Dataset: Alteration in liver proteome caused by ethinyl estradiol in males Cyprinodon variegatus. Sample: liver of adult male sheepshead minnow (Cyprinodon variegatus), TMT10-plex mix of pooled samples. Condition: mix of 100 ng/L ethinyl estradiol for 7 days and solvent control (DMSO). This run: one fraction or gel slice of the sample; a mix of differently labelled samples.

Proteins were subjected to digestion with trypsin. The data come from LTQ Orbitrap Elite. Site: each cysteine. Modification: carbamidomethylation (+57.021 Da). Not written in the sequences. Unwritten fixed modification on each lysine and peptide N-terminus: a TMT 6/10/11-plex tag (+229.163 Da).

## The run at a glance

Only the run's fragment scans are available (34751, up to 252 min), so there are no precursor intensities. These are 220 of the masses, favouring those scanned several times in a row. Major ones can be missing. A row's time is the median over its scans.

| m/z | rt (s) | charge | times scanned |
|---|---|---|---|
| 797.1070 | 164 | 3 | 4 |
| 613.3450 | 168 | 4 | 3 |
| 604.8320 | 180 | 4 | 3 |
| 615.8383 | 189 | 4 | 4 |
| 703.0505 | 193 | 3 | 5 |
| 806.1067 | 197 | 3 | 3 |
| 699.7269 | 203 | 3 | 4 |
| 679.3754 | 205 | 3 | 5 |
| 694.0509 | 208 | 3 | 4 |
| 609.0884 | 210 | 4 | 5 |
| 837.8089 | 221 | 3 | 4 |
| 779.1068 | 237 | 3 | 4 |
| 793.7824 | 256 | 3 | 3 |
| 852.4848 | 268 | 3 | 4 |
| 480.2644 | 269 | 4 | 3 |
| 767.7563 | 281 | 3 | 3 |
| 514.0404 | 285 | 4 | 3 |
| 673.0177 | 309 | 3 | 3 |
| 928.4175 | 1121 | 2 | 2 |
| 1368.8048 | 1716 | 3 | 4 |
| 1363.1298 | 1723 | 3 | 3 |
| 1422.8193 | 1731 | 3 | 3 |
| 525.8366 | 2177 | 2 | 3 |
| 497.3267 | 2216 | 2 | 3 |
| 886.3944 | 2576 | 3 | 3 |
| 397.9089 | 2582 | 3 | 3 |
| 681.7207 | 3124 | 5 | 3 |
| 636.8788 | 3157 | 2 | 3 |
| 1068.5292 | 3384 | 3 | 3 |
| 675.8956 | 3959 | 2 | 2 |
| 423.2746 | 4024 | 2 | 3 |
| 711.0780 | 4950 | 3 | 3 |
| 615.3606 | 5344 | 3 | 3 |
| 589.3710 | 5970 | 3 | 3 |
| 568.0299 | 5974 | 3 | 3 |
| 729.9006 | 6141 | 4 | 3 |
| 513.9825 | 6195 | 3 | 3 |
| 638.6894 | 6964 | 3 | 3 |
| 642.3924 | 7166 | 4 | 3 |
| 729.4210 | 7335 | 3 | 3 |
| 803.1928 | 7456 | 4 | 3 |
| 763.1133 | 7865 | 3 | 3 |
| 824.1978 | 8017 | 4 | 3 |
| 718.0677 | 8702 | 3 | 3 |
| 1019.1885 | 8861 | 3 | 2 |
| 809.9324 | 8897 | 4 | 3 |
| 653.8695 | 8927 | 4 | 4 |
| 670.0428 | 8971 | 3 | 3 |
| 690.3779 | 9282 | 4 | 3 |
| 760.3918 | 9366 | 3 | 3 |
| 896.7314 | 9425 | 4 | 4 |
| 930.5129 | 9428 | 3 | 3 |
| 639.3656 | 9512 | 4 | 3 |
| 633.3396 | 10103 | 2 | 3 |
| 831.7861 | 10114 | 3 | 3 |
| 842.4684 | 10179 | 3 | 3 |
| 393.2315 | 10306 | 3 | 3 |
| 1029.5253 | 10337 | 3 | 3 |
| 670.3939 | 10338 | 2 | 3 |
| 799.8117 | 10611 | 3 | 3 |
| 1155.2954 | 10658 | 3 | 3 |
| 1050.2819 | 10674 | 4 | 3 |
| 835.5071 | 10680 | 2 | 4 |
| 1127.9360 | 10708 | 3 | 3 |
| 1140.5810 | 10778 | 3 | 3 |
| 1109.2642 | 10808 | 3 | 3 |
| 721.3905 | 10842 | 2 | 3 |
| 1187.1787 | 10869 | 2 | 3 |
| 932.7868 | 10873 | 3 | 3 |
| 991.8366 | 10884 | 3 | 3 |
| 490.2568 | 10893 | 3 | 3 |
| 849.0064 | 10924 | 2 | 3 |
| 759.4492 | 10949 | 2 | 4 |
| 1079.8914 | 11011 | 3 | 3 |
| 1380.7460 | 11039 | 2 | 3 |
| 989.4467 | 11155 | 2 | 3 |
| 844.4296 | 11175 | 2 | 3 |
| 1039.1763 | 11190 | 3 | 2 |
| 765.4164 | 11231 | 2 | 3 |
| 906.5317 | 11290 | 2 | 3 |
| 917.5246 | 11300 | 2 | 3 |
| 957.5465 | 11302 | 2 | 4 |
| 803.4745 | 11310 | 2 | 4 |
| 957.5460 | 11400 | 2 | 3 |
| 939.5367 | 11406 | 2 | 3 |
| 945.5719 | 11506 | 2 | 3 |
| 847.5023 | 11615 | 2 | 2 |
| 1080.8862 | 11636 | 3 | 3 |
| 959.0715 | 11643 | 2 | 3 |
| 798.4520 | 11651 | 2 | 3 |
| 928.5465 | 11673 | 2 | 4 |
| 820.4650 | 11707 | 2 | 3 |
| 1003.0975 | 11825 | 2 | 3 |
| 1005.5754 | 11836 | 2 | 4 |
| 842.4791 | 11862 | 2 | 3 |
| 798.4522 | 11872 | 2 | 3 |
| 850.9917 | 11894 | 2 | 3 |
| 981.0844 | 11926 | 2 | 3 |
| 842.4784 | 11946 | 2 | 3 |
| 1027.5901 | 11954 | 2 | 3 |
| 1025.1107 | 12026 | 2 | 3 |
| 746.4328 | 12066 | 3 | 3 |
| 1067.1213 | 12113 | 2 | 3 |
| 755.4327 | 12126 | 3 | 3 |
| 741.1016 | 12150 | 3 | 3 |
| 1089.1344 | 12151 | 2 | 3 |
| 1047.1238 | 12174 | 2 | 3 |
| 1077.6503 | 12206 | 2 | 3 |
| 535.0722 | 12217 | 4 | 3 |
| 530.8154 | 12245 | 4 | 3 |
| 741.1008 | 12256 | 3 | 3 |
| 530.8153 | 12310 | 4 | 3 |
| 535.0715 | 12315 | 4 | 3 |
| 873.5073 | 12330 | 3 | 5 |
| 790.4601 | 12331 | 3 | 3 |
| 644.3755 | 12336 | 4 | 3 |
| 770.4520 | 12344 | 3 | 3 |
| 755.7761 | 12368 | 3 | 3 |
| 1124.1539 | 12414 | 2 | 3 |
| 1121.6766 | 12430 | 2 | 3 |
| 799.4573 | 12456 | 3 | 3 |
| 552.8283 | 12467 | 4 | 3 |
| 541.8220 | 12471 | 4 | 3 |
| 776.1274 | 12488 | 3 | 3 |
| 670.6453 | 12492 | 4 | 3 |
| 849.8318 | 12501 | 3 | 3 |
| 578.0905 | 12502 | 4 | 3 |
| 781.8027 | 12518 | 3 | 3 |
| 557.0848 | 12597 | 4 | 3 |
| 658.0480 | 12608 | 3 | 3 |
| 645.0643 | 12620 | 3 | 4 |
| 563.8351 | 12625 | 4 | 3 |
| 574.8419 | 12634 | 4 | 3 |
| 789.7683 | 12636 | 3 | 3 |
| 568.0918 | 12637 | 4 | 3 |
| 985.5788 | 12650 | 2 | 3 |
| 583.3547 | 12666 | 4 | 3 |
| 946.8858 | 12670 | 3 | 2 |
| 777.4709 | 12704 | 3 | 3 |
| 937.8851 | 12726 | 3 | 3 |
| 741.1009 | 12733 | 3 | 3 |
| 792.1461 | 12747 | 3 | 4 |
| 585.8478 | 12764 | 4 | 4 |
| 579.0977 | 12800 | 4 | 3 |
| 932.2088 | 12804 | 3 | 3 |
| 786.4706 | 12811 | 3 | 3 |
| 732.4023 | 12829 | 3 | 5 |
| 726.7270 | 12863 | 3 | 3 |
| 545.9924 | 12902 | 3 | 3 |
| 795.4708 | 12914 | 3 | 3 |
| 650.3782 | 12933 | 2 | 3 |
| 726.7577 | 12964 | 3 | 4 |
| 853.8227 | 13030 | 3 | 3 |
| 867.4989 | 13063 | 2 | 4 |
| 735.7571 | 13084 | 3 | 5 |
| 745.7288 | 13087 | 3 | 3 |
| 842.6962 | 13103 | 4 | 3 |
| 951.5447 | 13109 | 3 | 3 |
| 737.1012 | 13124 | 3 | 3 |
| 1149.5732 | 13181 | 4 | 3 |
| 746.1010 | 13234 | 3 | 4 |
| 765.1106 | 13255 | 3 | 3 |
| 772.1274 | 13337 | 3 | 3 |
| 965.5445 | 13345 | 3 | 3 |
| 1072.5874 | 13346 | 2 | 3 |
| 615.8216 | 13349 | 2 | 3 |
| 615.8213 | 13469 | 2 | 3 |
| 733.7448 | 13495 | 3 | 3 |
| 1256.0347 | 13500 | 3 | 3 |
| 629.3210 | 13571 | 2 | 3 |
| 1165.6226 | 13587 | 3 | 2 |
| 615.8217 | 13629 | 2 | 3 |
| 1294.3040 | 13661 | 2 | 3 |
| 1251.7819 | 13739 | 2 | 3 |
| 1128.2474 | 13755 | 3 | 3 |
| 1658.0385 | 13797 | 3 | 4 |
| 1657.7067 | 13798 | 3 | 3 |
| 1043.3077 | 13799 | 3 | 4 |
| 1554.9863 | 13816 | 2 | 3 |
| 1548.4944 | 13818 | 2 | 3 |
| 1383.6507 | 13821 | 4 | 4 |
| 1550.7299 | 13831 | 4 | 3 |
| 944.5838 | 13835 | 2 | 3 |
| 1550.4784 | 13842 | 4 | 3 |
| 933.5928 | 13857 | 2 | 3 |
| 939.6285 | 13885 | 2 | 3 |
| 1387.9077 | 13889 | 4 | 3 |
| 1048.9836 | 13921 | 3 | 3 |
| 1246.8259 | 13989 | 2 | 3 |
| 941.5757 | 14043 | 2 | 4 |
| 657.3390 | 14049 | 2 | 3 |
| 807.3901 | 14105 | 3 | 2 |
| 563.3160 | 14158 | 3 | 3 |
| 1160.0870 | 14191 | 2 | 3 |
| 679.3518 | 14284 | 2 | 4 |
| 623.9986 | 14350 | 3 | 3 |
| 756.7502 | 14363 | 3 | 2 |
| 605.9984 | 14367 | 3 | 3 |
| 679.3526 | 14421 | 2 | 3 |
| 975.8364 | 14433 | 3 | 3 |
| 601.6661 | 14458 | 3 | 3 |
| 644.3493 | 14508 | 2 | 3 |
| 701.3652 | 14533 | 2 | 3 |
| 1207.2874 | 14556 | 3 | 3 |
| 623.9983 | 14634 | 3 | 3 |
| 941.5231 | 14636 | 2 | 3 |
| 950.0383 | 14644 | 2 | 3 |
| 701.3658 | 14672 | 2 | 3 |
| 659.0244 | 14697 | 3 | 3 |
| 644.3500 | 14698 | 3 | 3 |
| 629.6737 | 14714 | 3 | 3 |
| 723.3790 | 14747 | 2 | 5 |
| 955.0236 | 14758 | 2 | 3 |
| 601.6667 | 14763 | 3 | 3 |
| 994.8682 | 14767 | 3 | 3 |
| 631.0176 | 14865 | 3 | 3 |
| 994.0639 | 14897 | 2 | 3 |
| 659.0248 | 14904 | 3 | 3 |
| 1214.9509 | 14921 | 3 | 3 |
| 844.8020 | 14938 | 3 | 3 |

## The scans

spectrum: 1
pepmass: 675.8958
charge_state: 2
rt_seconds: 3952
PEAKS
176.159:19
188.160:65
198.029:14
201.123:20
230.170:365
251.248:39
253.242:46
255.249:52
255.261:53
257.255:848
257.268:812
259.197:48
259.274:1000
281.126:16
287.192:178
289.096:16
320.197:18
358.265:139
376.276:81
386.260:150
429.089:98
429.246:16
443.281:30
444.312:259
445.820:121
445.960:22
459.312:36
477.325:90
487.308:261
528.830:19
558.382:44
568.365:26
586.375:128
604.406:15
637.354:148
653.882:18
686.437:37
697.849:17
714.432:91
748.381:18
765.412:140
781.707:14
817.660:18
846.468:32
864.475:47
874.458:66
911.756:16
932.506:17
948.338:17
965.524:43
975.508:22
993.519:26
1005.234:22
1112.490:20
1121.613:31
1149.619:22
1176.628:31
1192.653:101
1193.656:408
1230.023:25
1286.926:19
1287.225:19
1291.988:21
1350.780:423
Peptide call: GVTVQCTK
Probability correct: 99%
Other possibilities: none found
From: Zona pellucida sperm-binding protein 4 (A0A3Q2FKU6)
Interpreted peaks:
230.170,intact tag
259.197,a1
287.192,b1
358.265,a2
376.276,y1
386.260,b2
459.312,a3
477.325,y2
487.308,b3
558.382,a4
568.365,b4-H2O
586.375,b4
637.354,y3
686.437,a5
714.432,b5
748.381,y4-NH3
765.412,y4
846.468,y5-H2O
864.475,y5
874.458,b6
965.524,y6
975.508,b7
1350.780,prec

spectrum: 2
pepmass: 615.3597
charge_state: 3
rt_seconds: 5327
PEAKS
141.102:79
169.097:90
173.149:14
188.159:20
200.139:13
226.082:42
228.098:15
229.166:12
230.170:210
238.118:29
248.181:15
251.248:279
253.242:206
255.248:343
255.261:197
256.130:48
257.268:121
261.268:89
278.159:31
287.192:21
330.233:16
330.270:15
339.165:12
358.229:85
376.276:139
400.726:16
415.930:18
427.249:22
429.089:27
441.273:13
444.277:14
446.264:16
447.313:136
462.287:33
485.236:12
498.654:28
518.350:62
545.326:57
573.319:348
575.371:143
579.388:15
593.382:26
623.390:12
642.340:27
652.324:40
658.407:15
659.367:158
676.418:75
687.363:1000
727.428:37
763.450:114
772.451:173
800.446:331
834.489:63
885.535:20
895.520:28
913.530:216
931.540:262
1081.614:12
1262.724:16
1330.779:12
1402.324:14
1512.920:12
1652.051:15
Peptide call: GASQNIIPASTGAAK
Probability correct: 99%
Other possibilities: none found
From: Glyceraldehyde-3-phosphate dehydrogenase (A0A3Q2G876)
Interpreted peaks:
141.102,PA-CO internal
169.097,PA internal
230.170,intact tag
238.118,PAS-H2O internal
256.130,PAS internal
287.192,b1
330.233,a2
358.229,b2
376.276,y1
427.249,b3-H2O
447.313,y2
485.236,PASTGA internal
518.350,y3
545.326,a4
573.319,b4
575.371,y4
658.407,y5-H2O
659.367,a5
676.418,y5
687.363,b5
763.450,y6
772.451,a6
800.446,b6
834.489,y7
885.535,a7
895.520,b7-H2O
913.530,b7
931.540,y8
1081.614,b9

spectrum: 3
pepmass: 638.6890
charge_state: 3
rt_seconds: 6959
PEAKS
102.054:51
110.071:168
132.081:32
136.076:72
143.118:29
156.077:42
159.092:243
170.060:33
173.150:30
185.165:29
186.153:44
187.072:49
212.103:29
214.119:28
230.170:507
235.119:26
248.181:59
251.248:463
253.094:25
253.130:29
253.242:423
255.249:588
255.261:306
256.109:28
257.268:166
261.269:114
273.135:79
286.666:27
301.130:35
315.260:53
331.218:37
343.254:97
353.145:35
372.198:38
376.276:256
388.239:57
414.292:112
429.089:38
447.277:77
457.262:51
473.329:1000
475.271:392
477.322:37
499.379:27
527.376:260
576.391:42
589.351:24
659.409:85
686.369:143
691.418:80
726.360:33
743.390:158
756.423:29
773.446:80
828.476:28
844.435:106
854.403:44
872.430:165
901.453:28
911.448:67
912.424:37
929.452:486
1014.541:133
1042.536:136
Peptide call: TGSPNGEGLVNWPK
Probability correct: 99%
Other possibilities: none found
From: Liver carboxylesterase 2-like (A0A3Q2CHP4)
Interpreted peaks:
102.054,Imm-E
159.092,Imm-W
187.072,GE internal
212.103,PN internal
214.119,VN internal
230.170,intact tag
273.135,NW-CO internal
301.130,NW internal
331.218,b1
376.276,y1
388.239,b2
447.277,a3
457.262,b3-H2O
473.329,y2
475.271,b3
659.409,y3
686.369,b5
726.360,b6-NH3
743.390,b6
756.423,y4-NH3
773.446,y4
844.435,a7
872.430,b7
901.453,a8
911.448,b8-H2O
912.424,b8-NH3
929.452,b8
1014.541,a9
1042.536,b9

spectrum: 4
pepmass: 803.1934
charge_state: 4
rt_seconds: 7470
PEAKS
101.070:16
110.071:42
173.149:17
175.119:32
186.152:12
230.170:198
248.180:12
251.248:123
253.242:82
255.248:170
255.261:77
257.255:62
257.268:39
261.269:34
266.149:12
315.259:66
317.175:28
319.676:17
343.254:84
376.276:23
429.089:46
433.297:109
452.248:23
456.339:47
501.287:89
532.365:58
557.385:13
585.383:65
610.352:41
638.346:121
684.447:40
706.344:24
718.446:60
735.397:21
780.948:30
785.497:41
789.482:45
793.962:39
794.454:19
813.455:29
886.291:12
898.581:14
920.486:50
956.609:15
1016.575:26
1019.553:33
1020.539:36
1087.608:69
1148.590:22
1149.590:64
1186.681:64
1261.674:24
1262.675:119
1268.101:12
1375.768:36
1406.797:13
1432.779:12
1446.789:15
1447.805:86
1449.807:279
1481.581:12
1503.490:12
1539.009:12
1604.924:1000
Peptide call: AAEHPPALAVLSHTPDGATQNIAWVGK
Probability correct: 90%
Other possibilities: none found
From: Aminopeptidase like 1 (A0A3Q2DV42)
Interpreted peaks:
101.070,Imm-Q
110.071,Imm-H
230.170,intact tag
319.676,b4^2
376.276,y1
433.297,y2
452.248,b7^2
501.287,b3
532.365,y3
610.352,a4
638.346,b4
718.446,y4
735.397,b5
789.482,y5
1016.575,b8
1087.608,b9
1186.681,b10

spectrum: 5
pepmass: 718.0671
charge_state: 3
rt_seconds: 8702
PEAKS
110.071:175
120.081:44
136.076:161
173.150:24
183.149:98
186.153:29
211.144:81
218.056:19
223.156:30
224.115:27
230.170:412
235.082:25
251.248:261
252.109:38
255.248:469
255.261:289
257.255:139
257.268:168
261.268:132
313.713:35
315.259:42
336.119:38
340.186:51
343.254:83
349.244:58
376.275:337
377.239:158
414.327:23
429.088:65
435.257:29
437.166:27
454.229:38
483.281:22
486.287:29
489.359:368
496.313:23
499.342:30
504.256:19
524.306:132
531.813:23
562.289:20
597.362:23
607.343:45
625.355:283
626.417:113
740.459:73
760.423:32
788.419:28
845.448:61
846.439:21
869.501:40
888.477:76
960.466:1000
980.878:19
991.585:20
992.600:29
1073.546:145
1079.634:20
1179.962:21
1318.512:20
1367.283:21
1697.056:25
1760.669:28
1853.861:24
Peptide call: FFTYGDLPLENHLK
Probability correct: 99%
Other possibilities: none found
From: Presequence protease, mitochondrial (A0A3Q2GDE1)
Interpreted peaks:
110.071,Imm-H
120.081,Imm-F
136.076,Imm-Y
183.149,LP-CO internal
211.144,LP internal
224.115,NH-CO internal
230.170,intact tag
252.109,NH internal
313.713,y3^2
336.119,YGD internal
340.186,PLE internal
349.244,a1
376.275,y1
377.239,b1
435.257,y5^2
437.166,TYGD internal
454.229,PLEN internal
483.281,y6-NH3^2
489.359,y2
496.313,a2
524.306,b2
531.813,y7-NH3^2
597.362,a3
607.343,b3-H2O
625.355,b3
626.417,y3
740.459,y4
760.423,a4
788.419,b4
845.448,b5
869.501,y5
888.477,y13^2
960.466,b6
1073.546,b7
1079.634,y7

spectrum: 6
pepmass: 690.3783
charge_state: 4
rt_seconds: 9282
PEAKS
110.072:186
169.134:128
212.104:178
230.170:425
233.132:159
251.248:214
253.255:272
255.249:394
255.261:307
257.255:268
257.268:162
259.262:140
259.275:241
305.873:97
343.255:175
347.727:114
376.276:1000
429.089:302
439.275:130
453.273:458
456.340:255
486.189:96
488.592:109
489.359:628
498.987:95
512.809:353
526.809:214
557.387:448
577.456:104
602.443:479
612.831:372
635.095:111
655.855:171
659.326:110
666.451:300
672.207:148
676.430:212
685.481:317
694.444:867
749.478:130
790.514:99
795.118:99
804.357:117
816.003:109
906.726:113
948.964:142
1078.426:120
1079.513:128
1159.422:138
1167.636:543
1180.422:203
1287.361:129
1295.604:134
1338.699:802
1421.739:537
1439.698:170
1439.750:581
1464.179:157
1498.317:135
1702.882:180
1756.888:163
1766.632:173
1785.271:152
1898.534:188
Peptide call: IITHPNFN[Deamidated]GNTLDNDIM[Oxidation]LIK
Probability correct: 98%
Other possibilities: none found
From: Trypsin (P00761, Sus scrofa), a common contaminant
Interpreted peaks:
110.072,Imm-H
212.104,PN internal
230.170,intact tag
343.255,b1
347.727,b4^2
376.276,y1
453.273,b6^2
456.340,b2
489.359,y2
526.809,b7^2
557.387,b3
602.443,y3
612.831,b9^2
666.451,a4
676.430,b4-H2O
685.481,y4-CH4SO
694.444,b4
749.478,y4
948.964,b15^2
1167.636,b8
1338.699,b10
1421.739,b11-H2O
1439.750,b11

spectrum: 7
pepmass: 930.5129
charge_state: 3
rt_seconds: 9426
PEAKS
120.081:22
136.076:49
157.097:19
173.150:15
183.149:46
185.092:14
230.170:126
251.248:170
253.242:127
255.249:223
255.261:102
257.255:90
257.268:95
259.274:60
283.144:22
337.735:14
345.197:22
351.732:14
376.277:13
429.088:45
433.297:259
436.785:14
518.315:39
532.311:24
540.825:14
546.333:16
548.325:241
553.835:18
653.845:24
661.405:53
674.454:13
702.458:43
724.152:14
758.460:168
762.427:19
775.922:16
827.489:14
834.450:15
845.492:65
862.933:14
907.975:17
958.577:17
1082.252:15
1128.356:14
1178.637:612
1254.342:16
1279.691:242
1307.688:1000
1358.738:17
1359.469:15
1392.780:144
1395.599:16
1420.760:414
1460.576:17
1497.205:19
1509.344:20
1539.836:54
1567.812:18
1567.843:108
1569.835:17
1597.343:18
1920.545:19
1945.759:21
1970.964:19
Peptide call: DKPTYDEIFYTLSPIN[Deamidated]GK
Probability correct: 99%
Other possibilities: none found
From: a variant or close relative of EH-domain containing 3 (A0A3Q2FYR2)
Interpreted peaks:
120.081,Imm-F
136.076,Imm-Y
157.097,SP-CO internal
185.092,SP internal
230.170,intact tag
345.197,b1
351.732,b2^2
376.277,y1
433.297,y2
532.311,b5^2
548.325,y3
661.405,y4
674.454,a2
702.458,b2
758.460,y5
827.489,y6-H2O
845.492,y6
907.975,b11-NH3^2
958.577,y7
1178.637,b6
1279.691,a7
1307.688,b7
1392.780,a8
1420.760,b8
1539.836,a9
1567.843,b9

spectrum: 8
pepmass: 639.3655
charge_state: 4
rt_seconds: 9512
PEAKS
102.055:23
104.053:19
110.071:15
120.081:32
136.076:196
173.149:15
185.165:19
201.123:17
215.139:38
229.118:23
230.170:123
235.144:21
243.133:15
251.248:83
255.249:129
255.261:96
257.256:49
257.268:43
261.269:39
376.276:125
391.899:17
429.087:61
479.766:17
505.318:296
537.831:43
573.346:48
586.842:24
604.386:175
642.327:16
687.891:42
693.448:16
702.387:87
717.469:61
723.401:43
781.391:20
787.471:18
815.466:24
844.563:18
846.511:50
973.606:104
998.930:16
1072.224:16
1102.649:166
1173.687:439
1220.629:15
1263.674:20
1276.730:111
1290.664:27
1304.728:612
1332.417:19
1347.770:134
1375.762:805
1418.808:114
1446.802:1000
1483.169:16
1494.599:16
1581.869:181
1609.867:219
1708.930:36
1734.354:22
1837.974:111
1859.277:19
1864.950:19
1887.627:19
Peptide call: GLSKEEAMAAYVELVEK
Probability correct: 99%
Other possibilities: none found
From: Diazepam binding inhibitor, acyl-CoA binding protein (A0A3Q2GR28)
Interpreted peaks:
102.055,Imm-E
104.053,Imm-M
136.076,Imm-Y
201.123,LS internal
215.139,EL-CO internal
229.118,VE internal
230.170,intact tag
243.133,EL internal
376.276,y1
505.318,y2
604.386,y3
717.469,y4
844.563,b4
846.511,y5
973.606,b5
1102.649,b6
1173.687,b7
1276.730,a8
1304.728,b8
1347.770,a9
1375.762,b9
1418.808,a10
1446.802,b10
1581.869,a11
1609.867,b11
1708.930,b12
1837.974,b13

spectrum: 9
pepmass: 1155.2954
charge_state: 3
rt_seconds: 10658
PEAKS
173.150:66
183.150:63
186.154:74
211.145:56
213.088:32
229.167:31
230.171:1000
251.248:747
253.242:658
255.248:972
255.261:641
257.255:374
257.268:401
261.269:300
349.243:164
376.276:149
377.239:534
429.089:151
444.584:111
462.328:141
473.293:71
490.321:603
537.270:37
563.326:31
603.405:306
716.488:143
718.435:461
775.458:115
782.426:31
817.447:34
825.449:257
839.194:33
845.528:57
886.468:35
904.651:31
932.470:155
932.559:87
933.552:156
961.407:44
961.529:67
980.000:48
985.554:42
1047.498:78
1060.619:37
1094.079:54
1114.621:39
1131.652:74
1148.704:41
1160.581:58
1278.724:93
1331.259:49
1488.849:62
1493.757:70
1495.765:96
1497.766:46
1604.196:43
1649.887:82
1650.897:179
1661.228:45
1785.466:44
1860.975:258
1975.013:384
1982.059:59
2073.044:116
Peptide call: FIIDGWSEKDPDNPIFAQSELLNK
Probability correct: 99%
Other possibilities: none found
From: Hydroxyacyl-coenzyme A dehydrogenase, mitochondrial (A0A3Q2DM26)
Interpreted peaks:
230.171,intact tag
349.243,a1
376.276,y1
377.239,b1
462.328,a2
473.293,y2-NH3
490.321,b2
537.270,PDNPI internal
603.405,b3
716.488,y4
718.435,b4
775.458,b5
825.449,b10^2
845.528,y5
932.559,y6
961.529,b6
980.000,b13-NH3^2
1060.619,y7
1114.621,y8-NH3
1131.652,y8
1278.724,y9
1488.849,y11
1649.887,b10
2073.044,b14

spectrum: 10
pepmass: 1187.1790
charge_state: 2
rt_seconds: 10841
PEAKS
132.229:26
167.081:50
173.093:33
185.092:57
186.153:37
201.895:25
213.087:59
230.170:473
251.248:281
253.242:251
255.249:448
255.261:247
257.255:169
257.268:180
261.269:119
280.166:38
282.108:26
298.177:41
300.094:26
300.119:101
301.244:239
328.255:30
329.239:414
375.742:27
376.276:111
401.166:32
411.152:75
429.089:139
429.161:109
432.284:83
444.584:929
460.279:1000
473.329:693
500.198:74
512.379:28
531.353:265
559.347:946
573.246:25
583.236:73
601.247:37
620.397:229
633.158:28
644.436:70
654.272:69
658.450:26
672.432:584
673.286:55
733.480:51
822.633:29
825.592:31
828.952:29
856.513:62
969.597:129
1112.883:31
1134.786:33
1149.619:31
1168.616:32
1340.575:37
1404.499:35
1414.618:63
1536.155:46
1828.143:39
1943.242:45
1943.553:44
Peptide call: VMVIPSLPDSEATALFPK
Probability correct: 99%
Other possibilities: none found
From: Peroxiredoxin-6 (A0A3Q2E494)
Interpreted peaks:
167.081,PS-H2O internal
173.093,AT internal
185.092,PS internal
213.087,PD internal
230.170,intact tag
280.166,IPS-H2O internal
282.108,PDS-H2O internal
298.177,IPS internal
300.119,PDS internal
301.244,a1
329.239,b1
376.276,y1
429.161,PDSE internal
432.284,a2
460.279,b2
473.329,y2
500.198,PDSEA internal
531.353,a3
559.347,b3
601.247,PDSEAT internal
620.397,y3
644.436,a4
672.432,b4
733.480,y4
856.513,b6
969.597,b7

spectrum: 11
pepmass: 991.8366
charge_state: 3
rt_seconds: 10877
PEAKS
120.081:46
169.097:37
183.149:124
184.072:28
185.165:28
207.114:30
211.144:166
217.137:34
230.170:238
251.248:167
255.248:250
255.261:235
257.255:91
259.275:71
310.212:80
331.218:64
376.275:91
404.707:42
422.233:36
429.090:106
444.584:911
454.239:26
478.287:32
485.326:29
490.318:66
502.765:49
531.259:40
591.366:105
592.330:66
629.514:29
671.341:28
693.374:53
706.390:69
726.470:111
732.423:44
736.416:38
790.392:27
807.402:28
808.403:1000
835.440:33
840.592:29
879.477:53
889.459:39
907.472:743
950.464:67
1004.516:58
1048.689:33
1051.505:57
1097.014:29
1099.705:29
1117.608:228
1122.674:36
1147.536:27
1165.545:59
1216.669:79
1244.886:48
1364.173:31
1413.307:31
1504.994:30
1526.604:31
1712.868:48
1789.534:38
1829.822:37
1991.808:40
Peptide call: TFNTDVPLVLMNSFNTDEDTNK
Probability correct: 99%
Other possibilities: none found
From: UTP--glucose-1-phosphate uridylyltransferase (A0A3Q2D5E9)
Interpreted peaks:
120.081,Imm-F
183.149,PL-CO internal
211.144,PL internal
230.170,intact tag
310.212,VPL internal
331.218,b1
376.275,y1
478.287,b2
490.318,y2
591.366,y3
592.330,b3
693.374,b4
706.390,y4
790.392,b5-H2O
808.403,b5
835.440,y5
879.477,a6
889.459,b6-H2O
907.472,b6
950.464,y6
1004.516,b7
1051.505,y7
1117.608,b8
1147.536,y8-H2O
1165.545,y8
1216.669,b9

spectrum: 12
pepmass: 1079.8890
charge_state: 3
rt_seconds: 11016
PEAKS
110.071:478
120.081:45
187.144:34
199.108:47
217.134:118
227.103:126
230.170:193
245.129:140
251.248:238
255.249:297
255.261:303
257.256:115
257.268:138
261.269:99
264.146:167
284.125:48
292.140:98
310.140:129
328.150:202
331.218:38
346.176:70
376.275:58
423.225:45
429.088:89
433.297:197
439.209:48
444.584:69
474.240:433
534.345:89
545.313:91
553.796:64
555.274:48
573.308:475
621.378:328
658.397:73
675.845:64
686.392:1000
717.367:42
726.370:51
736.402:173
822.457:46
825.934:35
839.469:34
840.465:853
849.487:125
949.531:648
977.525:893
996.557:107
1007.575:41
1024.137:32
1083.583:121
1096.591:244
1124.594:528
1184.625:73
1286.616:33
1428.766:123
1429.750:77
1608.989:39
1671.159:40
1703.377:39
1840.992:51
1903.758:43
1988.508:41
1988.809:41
Peptide call: EDVLPGHFPETINMPFTSFLDSTGK
Probability correct: 99%
Other possibilities: none found
From: Sulfurtransferase (A0A3Q2FFJ3)
Interpreted peaks:
110.071,Imm-H
120.081,Imm-F
199.108,PE-CO internal
217.134,FP-CO internal
227.103,PE internal
230.170,intact tag
245.129,FP internal
292.140,PGH internal
310.140,PET-H2O internal
328.150,PET internal
331.218,a1
346.176,PFT internal
376.275,y1
433.297,y2
439.209,PGHF internal
474.240,b2
534.345,y3
545.313,a3
553.796,b8-H2O^2
555.274,PETIN internal
573.308,b3
621.378,y4
658.397,a4
675.845,b10^2
686.392,b4
717.367,b11-H2O^2
726.370,b11^2
736.402,y5
822.457,b6-H2O
840.465,b6
849.487,y6
949.531,a7
977.525,b7
996.557,y7
1083.583,y8
1096.591,a8
1124.594,b8
1428.766,y11

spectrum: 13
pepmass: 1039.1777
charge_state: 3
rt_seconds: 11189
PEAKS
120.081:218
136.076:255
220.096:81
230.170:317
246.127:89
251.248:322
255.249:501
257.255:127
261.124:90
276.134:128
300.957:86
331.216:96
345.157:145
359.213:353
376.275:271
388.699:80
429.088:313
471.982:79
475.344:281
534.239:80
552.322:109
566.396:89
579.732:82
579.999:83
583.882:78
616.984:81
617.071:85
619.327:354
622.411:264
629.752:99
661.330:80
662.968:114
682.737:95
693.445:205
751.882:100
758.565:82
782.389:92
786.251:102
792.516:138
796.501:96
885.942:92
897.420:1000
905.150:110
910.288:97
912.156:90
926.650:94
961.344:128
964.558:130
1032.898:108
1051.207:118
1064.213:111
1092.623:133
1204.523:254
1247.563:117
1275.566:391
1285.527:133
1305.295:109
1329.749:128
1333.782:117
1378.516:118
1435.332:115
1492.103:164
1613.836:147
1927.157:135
Peptide call: EPYYDYSGAFQCLAEGAGDVAFVK
Probability correct: 99%
Other possibilities: none found
From: Serotransferrin (A0A3Q2DRA0)
Interpreted peaks:
120.081,Imm-F
136.076,Imm-Y
230.170,intact tag
261.124,PY internal
276.134,FQ internal
331.216,a1
345.157,CLA internal
359.213,b1
376.275,y1
475.344,y2
619.327,b3
622.411,y3
693.445,y4
782.389,b4
792.516,y5
897.420,b5
964.558,y7
1092.623,y9
1204.523,b8
1275.566,b9

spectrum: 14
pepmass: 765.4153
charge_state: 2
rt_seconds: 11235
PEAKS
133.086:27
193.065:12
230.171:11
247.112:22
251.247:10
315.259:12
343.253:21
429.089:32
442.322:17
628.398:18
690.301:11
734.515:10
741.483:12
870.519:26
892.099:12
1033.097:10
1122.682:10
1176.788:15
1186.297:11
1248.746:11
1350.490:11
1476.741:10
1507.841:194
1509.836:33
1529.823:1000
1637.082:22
Peptide call: LVWLETPTNPM
Probability correct: 85%
Other possibilities: none found
From: Cystathionine gamma-lyase (A0A3Q2CUV2)
Interpreted peaks:
230.171,intact tag
247.112,y2
315.259,a1
343.253,b1
442.322,b2
628.398,b3
741.483,b4
870.519,b5
1529.823,prec

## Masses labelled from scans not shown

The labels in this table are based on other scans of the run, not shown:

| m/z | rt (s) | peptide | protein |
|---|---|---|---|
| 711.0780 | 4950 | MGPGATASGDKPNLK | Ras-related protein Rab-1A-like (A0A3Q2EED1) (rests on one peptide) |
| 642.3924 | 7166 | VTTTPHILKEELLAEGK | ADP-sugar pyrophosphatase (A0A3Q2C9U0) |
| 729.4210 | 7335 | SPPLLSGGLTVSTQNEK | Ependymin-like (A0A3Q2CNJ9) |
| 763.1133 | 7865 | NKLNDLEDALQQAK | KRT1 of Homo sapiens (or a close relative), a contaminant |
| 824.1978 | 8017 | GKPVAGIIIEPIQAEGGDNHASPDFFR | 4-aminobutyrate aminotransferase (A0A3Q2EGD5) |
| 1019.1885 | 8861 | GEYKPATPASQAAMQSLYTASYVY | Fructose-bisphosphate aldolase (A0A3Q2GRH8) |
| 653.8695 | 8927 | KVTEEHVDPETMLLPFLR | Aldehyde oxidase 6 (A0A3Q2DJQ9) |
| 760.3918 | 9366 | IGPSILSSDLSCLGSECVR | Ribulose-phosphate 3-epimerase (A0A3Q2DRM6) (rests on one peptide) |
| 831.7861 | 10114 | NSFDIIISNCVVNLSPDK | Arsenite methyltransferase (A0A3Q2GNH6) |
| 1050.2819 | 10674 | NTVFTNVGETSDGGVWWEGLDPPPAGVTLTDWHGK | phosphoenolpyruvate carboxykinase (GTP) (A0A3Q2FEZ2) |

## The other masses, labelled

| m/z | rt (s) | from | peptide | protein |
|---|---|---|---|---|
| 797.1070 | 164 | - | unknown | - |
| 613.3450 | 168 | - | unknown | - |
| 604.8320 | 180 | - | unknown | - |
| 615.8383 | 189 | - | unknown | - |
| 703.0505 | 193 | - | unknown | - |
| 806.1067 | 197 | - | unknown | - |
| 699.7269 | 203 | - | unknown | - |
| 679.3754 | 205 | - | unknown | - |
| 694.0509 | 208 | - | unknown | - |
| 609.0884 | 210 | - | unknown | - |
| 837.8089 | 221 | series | likely a PEG-type polymer or detergent, in a series 44.026 Da apart in neutral mass | - |
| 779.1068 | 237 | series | likely a PEG-type polymer or detergent, in a series 44.026 Da apart in neutral mass | - |
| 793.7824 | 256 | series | likely a PEG-type polymer or detergent, in a series 44.026 Da apart in neutral mass | - |
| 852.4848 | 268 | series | likely a PEG-type polymer or detergent, in a series 44.026 Da apart in neutral mass | - |
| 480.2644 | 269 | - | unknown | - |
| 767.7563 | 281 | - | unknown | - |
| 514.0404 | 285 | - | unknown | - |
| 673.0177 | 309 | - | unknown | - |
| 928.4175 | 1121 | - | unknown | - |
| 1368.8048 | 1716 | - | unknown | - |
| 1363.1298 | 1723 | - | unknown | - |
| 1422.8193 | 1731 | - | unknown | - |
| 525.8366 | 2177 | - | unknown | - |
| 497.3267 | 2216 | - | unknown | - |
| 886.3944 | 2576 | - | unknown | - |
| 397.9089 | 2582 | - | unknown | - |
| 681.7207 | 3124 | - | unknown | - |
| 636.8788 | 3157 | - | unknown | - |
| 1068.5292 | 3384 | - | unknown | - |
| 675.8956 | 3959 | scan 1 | GVTVQCTK | Zona pellucida sperm-binding protein 4 (A0A3Q2FKU6) |
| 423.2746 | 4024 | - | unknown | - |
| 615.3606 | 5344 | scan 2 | GASQNIIPASTGAAK | Glyceraldehyde-3-phosphate dehydrogenase (A0A3Q2G876) |
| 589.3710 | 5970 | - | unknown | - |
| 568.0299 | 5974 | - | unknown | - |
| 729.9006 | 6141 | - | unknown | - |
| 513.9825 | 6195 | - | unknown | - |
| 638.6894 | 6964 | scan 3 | TGSPNGEGLVNWPK | Liver carboxylesterase 2-like (A0A3Q2CHP4) |
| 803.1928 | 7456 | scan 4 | AAEHPPALAVLSHTPDGATQNIAWVGK | Aminopeptidase like 1 (A0A3Q2DV42) |
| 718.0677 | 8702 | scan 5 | FFTYGDLPLENHLK | Presequence protease, mitochondrial (A0A3Q2GDE1) |
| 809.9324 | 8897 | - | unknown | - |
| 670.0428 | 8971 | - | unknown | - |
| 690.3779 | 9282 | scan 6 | IITHPNFN[Deamidated]GNTLDNDIM[Oxidation]LIK | Trypsin (P00761) of Sus scrofa, a contaminant |
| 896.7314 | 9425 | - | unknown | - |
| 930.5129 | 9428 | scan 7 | DKPTYDEIFYTLSPIN[Deamidated]GK | a variant or close relative of EH-domain containing 3 (A0A3Q2FYR2) |
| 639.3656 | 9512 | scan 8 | GLSKEEAMAAYVELVEK | Diazepam binding inhibitor, acyl-CoA binding protein (A0A3Q2GR28) |
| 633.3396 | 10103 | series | likely a PEG-type polymer or detergent, in a series 44.026 Da apart in neutral mass | - |
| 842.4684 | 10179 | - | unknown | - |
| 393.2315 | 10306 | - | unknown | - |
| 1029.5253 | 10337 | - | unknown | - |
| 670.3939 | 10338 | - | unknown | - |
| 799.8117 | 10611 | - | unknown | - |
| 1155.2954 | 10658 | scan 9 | FIIDGWSEKDPDNPIFAQSELLNK | Hydroxyacyl-coenzyme A dehydrogenase, mitochondrial (A0A3Q2DM26) |
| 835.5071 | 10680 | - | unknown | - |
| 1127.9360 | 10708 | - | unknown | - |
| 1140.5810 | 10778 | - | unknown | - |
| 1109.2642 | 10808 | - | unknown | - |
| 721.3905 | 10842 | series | likely a PEG-type polymer or detergent, in a series 44.026 Da apart in neutral mass | - |
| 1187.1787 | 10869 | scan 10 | VMVIPSLPDSEATALFPK | Peroxiredoxin-6 (A0A3Q2E494) |
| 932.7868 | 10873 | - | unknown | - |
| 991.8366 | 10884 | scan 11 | TFNTDVPLVLMNSFNTDEDTNK | UTP--glucose-1-phosphate uridylyltransferase (A0A3Q2D5E9) |
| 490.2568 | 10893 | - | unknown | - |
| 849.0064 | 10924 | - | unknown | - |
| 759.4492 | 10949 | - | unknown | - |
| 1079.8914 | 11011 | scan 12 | EDVLPGHFPETINMPFTSFLDSTGK | Sulfurtransferase (A0A3Q2FFJ3) |
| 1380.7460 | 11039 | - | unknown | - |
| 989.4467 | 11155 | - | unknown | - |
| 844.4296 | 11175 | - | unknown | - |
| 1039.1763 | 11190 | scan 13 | EPYYDYSGAFQCLAEGAGDVAFVK | Serotransferrin (A0A3Q2DRA0) |
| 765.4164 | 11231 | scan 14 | LVWLETPTNPM | Cystathionine gamma-lyase (A0A3Q2CUV2) |
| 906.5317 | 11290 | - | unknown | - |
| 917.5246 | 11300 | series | likely a PEG-type polymer or detergent, in a series 44.026 Da apart in neutral mass | - |
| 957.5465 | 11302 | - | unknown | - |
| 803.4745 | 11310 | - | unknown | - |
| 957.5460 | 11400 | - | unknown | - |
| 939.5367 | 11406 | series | likely a PEG-type polymer or detergent, in a series 44.026 Da apart in neutral mass | - |
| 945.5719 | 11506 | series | likely a PEG-type polymer or detergent, in a series 44.026 Da apart in neutral mass | - |
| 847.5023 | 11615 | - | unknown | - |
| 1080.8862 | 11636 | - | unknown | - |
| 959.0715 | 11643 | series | likely a PEG-type polymer or detergent, in a series 44.026 Da apart in neutral mass | - |
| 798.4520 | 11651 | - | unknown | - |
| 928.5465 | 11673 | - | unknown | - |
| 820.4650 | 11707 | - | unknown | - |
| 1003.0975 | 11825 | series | likely a PEG-type polymer or detergent, in a series 44.026 Da apart in neutral mass | - |
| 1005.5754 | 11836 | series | likely a PEG-type polymer or detergent, in a series 44.026 Da apart in neutral mass | - |
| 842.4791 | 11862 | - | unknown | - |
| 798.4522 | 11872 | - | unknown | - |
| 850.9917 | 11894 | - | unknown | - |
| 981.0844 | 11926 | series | likely a PEG-type polymer or detergent, in a series 44.026 Da apart in neutral mass | - |
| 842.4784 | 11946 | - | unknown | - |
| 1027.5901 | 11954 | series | likely a PEG-type polymer or detergent, in a series 44.026 Da apart in neutral mass | - |
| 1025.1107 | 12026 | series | likely a PEG-type polymer or detergent, in a series 44.026 Da apart in neutral mass | - |
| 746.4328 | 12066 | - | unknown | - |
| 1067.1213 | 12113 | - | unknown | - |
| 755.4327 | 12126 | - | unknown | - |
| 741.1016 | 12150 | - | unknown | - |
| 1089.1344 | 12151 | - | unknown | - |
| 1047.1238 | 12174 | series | likely a PEG-type polymer or detergent, in a series 44.026 Da apart in neutral mass | - |
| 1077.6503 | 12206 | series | likely a PEG-type polymer or detergent, in a series 44.026 Da apart in neutral mass | - |
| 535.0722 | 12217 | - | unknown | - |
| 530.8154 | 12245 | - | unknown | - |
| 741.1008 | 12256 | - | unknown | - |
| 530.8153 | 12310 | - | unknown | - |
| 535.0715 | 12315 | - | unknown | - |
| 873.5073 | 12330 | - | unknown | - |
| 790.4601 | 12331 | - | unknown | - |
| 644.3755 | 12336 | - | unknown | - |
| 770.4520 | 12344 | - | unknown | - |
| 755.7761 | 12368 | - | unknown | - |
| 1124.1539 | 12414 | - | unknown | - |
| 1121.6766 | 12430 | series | likely a PEG-type polymer or detergent, in a series 44.026 Da apart in neutral mass | - |
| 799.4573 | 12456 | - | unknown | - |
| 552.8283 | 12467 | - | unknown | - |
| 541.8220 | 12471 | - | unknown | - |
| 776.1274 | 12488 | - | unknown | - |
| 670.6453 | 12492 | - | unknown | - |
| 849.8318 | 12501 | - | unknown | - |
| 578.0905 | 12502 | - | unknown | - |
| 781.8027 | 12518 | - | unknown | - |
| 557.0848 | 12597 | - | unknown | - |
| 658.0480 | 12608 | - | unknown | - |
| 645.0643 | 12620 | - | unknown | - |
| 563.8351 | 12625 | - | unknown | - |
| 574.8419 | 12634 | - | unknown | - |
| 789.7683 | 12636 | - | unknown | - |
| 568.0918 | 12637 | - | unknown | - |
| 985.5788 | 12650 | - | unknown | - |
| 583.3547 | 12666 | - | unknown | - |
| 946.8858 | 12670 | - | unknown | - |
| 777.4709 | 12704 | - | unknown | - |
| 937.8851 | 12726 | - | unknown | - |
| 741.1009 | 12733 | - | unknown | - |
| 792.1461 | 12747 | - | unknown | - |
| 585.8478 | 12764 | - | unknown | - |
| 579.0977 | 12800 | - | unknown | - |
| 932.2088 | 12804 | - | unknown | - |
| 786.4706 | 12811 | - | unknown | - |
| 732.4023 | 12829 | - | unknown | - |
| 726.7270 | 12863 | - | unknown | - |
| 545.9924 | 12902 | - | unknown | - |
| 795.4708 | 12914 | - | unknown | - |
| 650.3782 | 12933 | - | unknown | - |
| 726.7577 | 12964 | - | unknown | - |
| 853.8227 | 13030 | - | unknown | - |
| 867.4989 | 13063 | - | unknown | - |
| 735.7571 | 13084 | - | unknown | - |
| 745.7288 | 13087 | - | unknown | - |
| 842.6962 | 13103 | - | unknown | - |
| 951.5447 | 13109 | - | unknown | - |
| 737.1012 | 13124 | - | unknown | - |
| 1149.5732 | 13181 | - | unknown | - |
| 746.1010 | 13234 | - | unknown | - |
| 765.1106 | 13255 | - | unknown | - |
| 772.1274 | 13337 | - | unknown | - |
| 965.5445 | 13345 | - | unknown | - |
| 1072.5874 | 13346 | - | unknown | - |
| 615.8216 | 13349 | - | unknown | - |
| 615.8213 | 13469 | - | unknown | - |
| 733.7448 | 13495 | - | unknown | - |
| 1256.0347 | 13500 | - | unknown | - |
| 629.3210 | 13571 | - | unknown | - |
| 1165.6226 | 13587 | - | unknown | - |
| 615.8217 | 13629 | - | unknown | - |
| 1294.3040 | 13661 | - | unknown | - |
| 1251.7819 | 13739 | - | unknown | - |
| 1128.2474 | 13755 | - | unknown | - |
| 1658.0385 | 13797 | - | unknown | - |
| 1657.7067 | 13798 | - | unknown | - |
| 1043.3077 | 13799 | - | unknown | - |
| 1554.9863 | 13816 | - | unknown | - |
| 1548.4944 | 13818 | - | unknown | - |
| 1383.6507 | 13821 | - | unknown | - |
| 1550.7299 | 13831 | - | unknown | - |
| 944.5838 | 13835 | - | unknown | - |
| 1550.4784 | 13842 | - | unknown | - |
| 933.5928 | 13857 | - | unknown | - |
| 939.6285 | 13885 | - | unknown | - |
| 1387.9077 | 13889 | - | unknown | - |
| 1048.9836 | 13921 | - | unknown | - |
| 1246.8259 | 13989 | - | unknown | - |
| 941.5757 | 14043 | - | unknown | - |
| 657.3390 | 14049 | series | likely a PEG-type polymer or detergent, in a series 44.026 Da apart in neutral mass | - |
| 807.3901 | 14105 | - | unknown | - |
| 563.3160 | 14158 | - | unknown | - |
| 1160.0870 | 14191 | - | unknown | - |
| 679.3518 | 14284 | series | likely a PEG-type polymer or detergent, in a series 44.026 Da apart in neutral mass | - |
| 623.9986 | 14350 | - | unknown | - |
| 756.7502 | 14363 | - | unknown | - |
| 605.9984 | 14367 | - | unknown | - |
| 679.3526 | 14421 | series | likely a PEG-type polymer or detergent, in a series 44.026 Da apart in neutral mass | - |
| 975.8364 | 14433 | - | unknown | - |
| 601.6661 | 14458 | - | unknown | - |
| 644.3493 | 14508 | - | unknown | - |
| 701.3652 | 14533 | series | likely a PEG-type polymer or detergent, in a series 44.026 Da apart in neutral mass | - |
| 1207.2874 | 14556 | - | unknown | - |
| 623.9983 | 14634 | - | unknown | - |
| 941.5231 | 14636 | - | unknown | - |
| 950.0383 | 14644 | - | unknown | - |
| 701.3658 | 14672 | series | likely a PEG-type polymer or detergent, in a series 44.026 Da apart in neutral mass | - |
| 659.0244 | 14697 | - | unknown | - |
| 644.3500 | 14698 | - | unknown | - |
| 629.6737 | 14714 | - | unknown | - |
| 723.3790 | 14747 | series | likely a PEG-type polymer or detergent, in a series 44.026 Da apart in neutral mass | - |
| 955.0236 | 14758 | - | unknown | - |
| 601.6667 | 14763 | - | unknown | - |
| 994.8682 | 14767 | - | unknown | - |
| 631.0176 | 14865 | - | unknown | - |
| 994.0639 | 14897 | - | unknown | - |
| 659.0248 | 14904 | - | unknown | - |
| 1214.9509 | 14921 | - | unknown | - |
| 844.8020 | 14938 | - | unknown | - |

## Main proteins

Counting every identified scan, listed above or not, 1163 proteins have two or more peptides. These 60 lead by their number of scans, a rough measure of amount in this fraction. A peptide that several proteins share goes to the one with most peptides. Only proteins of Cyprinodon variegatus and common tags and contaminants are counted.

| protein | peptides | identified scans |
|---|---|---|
| Glyceraldehyde-3-phosphate dehydrogenase (A0A3Q2G876) | 29 | 70 |
| Fructose-bisphosphate aldolase (A0A3Q2GRH8) | 36 | 69 |
| Pyruvate carboxylase (A0A3Q2FYH2) | 39 | 66 |
| phosphoenolpyruvate carboxykinase (GTP) (A0A3Q2FEZ2) | 38 | 65 |
| Fatty acid-binding protein, liver-type (A0A3Q2GN34) | 25 | 64 |
| Betaine--homocysteine S-methyltransferase 1-like (A0A3Q2CU16) | 32 | 52 |
| Hemoglobin subunit epsilon 1 (A0A3Q2D152) | 21 | 52 |
| Trypsin (P00761, Sus scrofa), a common contaminant | 10 | 45 |
| Fructose-1,6-bisphosphatase 1 (A0A3Q2C6C7) | 26 | 41 |
| Hemoglobin subunit alpha-A (A0A3Q2D3G2) | 14 | 38 |
| Alpha-1,4 glucan phosphorylase (A0A3Q2CIL7) | 27 | 37 |
| Actin gamma 1 (ACTG1, A0A3Q2CCN4) | 14 | 37 |
| UTP--glucose-1-phosphate uridylyltransferase (A0A3Q2D5E9) | 19 | 33 |
| Peroxiredoxin-6 (A0A3Q2E494) | 16 | 33 |
| Eukaryotic translation elongation factor 2 (A0A3Q2CGD0) | 27 | 31 |
| 4-hydroxyphenylpyruvate dioxygenase (A0A3Q2E635) | 22 | 31 |
| Serotransferrin (A0A3Q2DRA0) | 18 | 31 |
| Elongation factor 1-alpha (A0A3Q2EEE5) | 22 | 30 |
| Alanine--glyoxylate aminotransferase 2, mitochondrial (A0A3Q2D6X2) | 18 | 30 |
| adenosylhomocysteinase (A0A3Q2DK66) | 19 | 29 |
| Aspartate aminotransferase (A0A3Q2FD41) | 19 | 29 |
| Multifunctional fusion protein (A0A3Q2EDG7) | 18 | 28 |
| Beta-enolase (A0A3Q2D3J9) | 15 | 28 |
| Tubulin beta chain (A0A3Q2DJM2) | 19 | 27 |
| Endoplasmic reticulum chaperone BIP (A0A3Q2EDD4) | 17 | 27 |
| Clathrin heavy chain (A0A3Q2D728) | 20 | 26 |
| ADP/ATP translocase (A0A3Q2DA65) | 19 | 26 |
| Complement C3-like (A0A3Q2EAS2) | 18 | 26 |
| Aldehyde oxidase 6 (A0A3Q2DJQ9) | 17 | 26 |
| Peptidyl-prolyl cis-trans isomerase (A0A3Q2CMC8) | 13 | 26 |
| Vigilin (A0A3Q2GMX5) | 20 | 25 |
| Heat shock protein 8 (A0A3Q2C716) | 13 | 25 |
| 60S ribosomal protein L7a (A0A3Q2E8Q3) | 18 | 24 |
| L-lactate dehydrogenase (A0A3Q2GQM8) | 17 | 24 |
| Acyl-coenzyme A oxidase (A0A3Q2D1G6) | 15 | 24 |
| Bile salt export pump (A0A3Q2CPU0) | 16 | 23 |
| Alanine--glyoxylate aminotransferase (A0A3Q2FHK7) | 15 | 23 |
| Keratin 18a, tandem duplicate 1 (A0A3Q2DAG1) | 17 | 22 |
| Glutathione S-transferase rho (A0A3Q2E7J5) | 17 | 22 |
| Fatty acid synthase (A0A3Q2DYF7) | 16 | 22 |
| Catalase (A0A3Q2EEA2) | 16 | 22 |
| Isocitrate dehydrogenase [NADP] (A0A3Q2C9H4) | 12 | 22 |
| Triosephosphate isomerase (A0A3Q2DJX4) | 10 | 22 |
| Protein disulfide-isomerase (A0A3Q2DYC6) | 15 | 21 |
| Tubulin alpha chain (A0A3Q2CGU9) | 13 | 21 |
| glutathione transferase (A0A3Q2FE54) | 13 | 21 |
| aldehyde dehydrogenase (NAD(+)) (A0A3Q2D3U8) | 12 | 21 |
| Peroxisomal bifunctional enzyme (A0A3Q2CEX9) | 16 | 20 |
| Glutamate dehydrogenase (A0A3Q2DEG7) | 15 | 20 |
| Aldehyde dehydrogenase 9 family, member A1a, tandem duplicate 2 (A0A3Q2CWT6) | 13 | 20 |
| Phosphoglycerate kinase (A0A3Q2CFU7) | 13 | 20 |
| Liver carboxylesterase 2-like (A0A3Q2CHP4) | 12 | 20 |
| Myosin-9 (A0A3Q2DV74) | 18 | 19 |
| Cystathionine gamma-lyase (A0A3Q2CUV2) | 15 | 19 |
| Transketolase (A0A3Q2CQS2) | 14 | 19 |
| Methylmalonate-semialdehyde/malonate-semialdehyde dehydrogenase [acylating], mitochondrial (A0A3Q2EJU0) | 13 | 19 |
| Small ribosomal subunit protein RACK1 (A0A3Q2DCN2) | 13 | 19 |
| Microsomal triglyceride transfer protein (A0A3Q2CVG4) | 12 | 19 |
| Protein disulfide-isomerase (A0A3Q2CL87) | 11 | 19 |
| C-1-tetrahydrofolate synthase, cytoplasmic (A0A3Q2CY29) | 16 | 18 |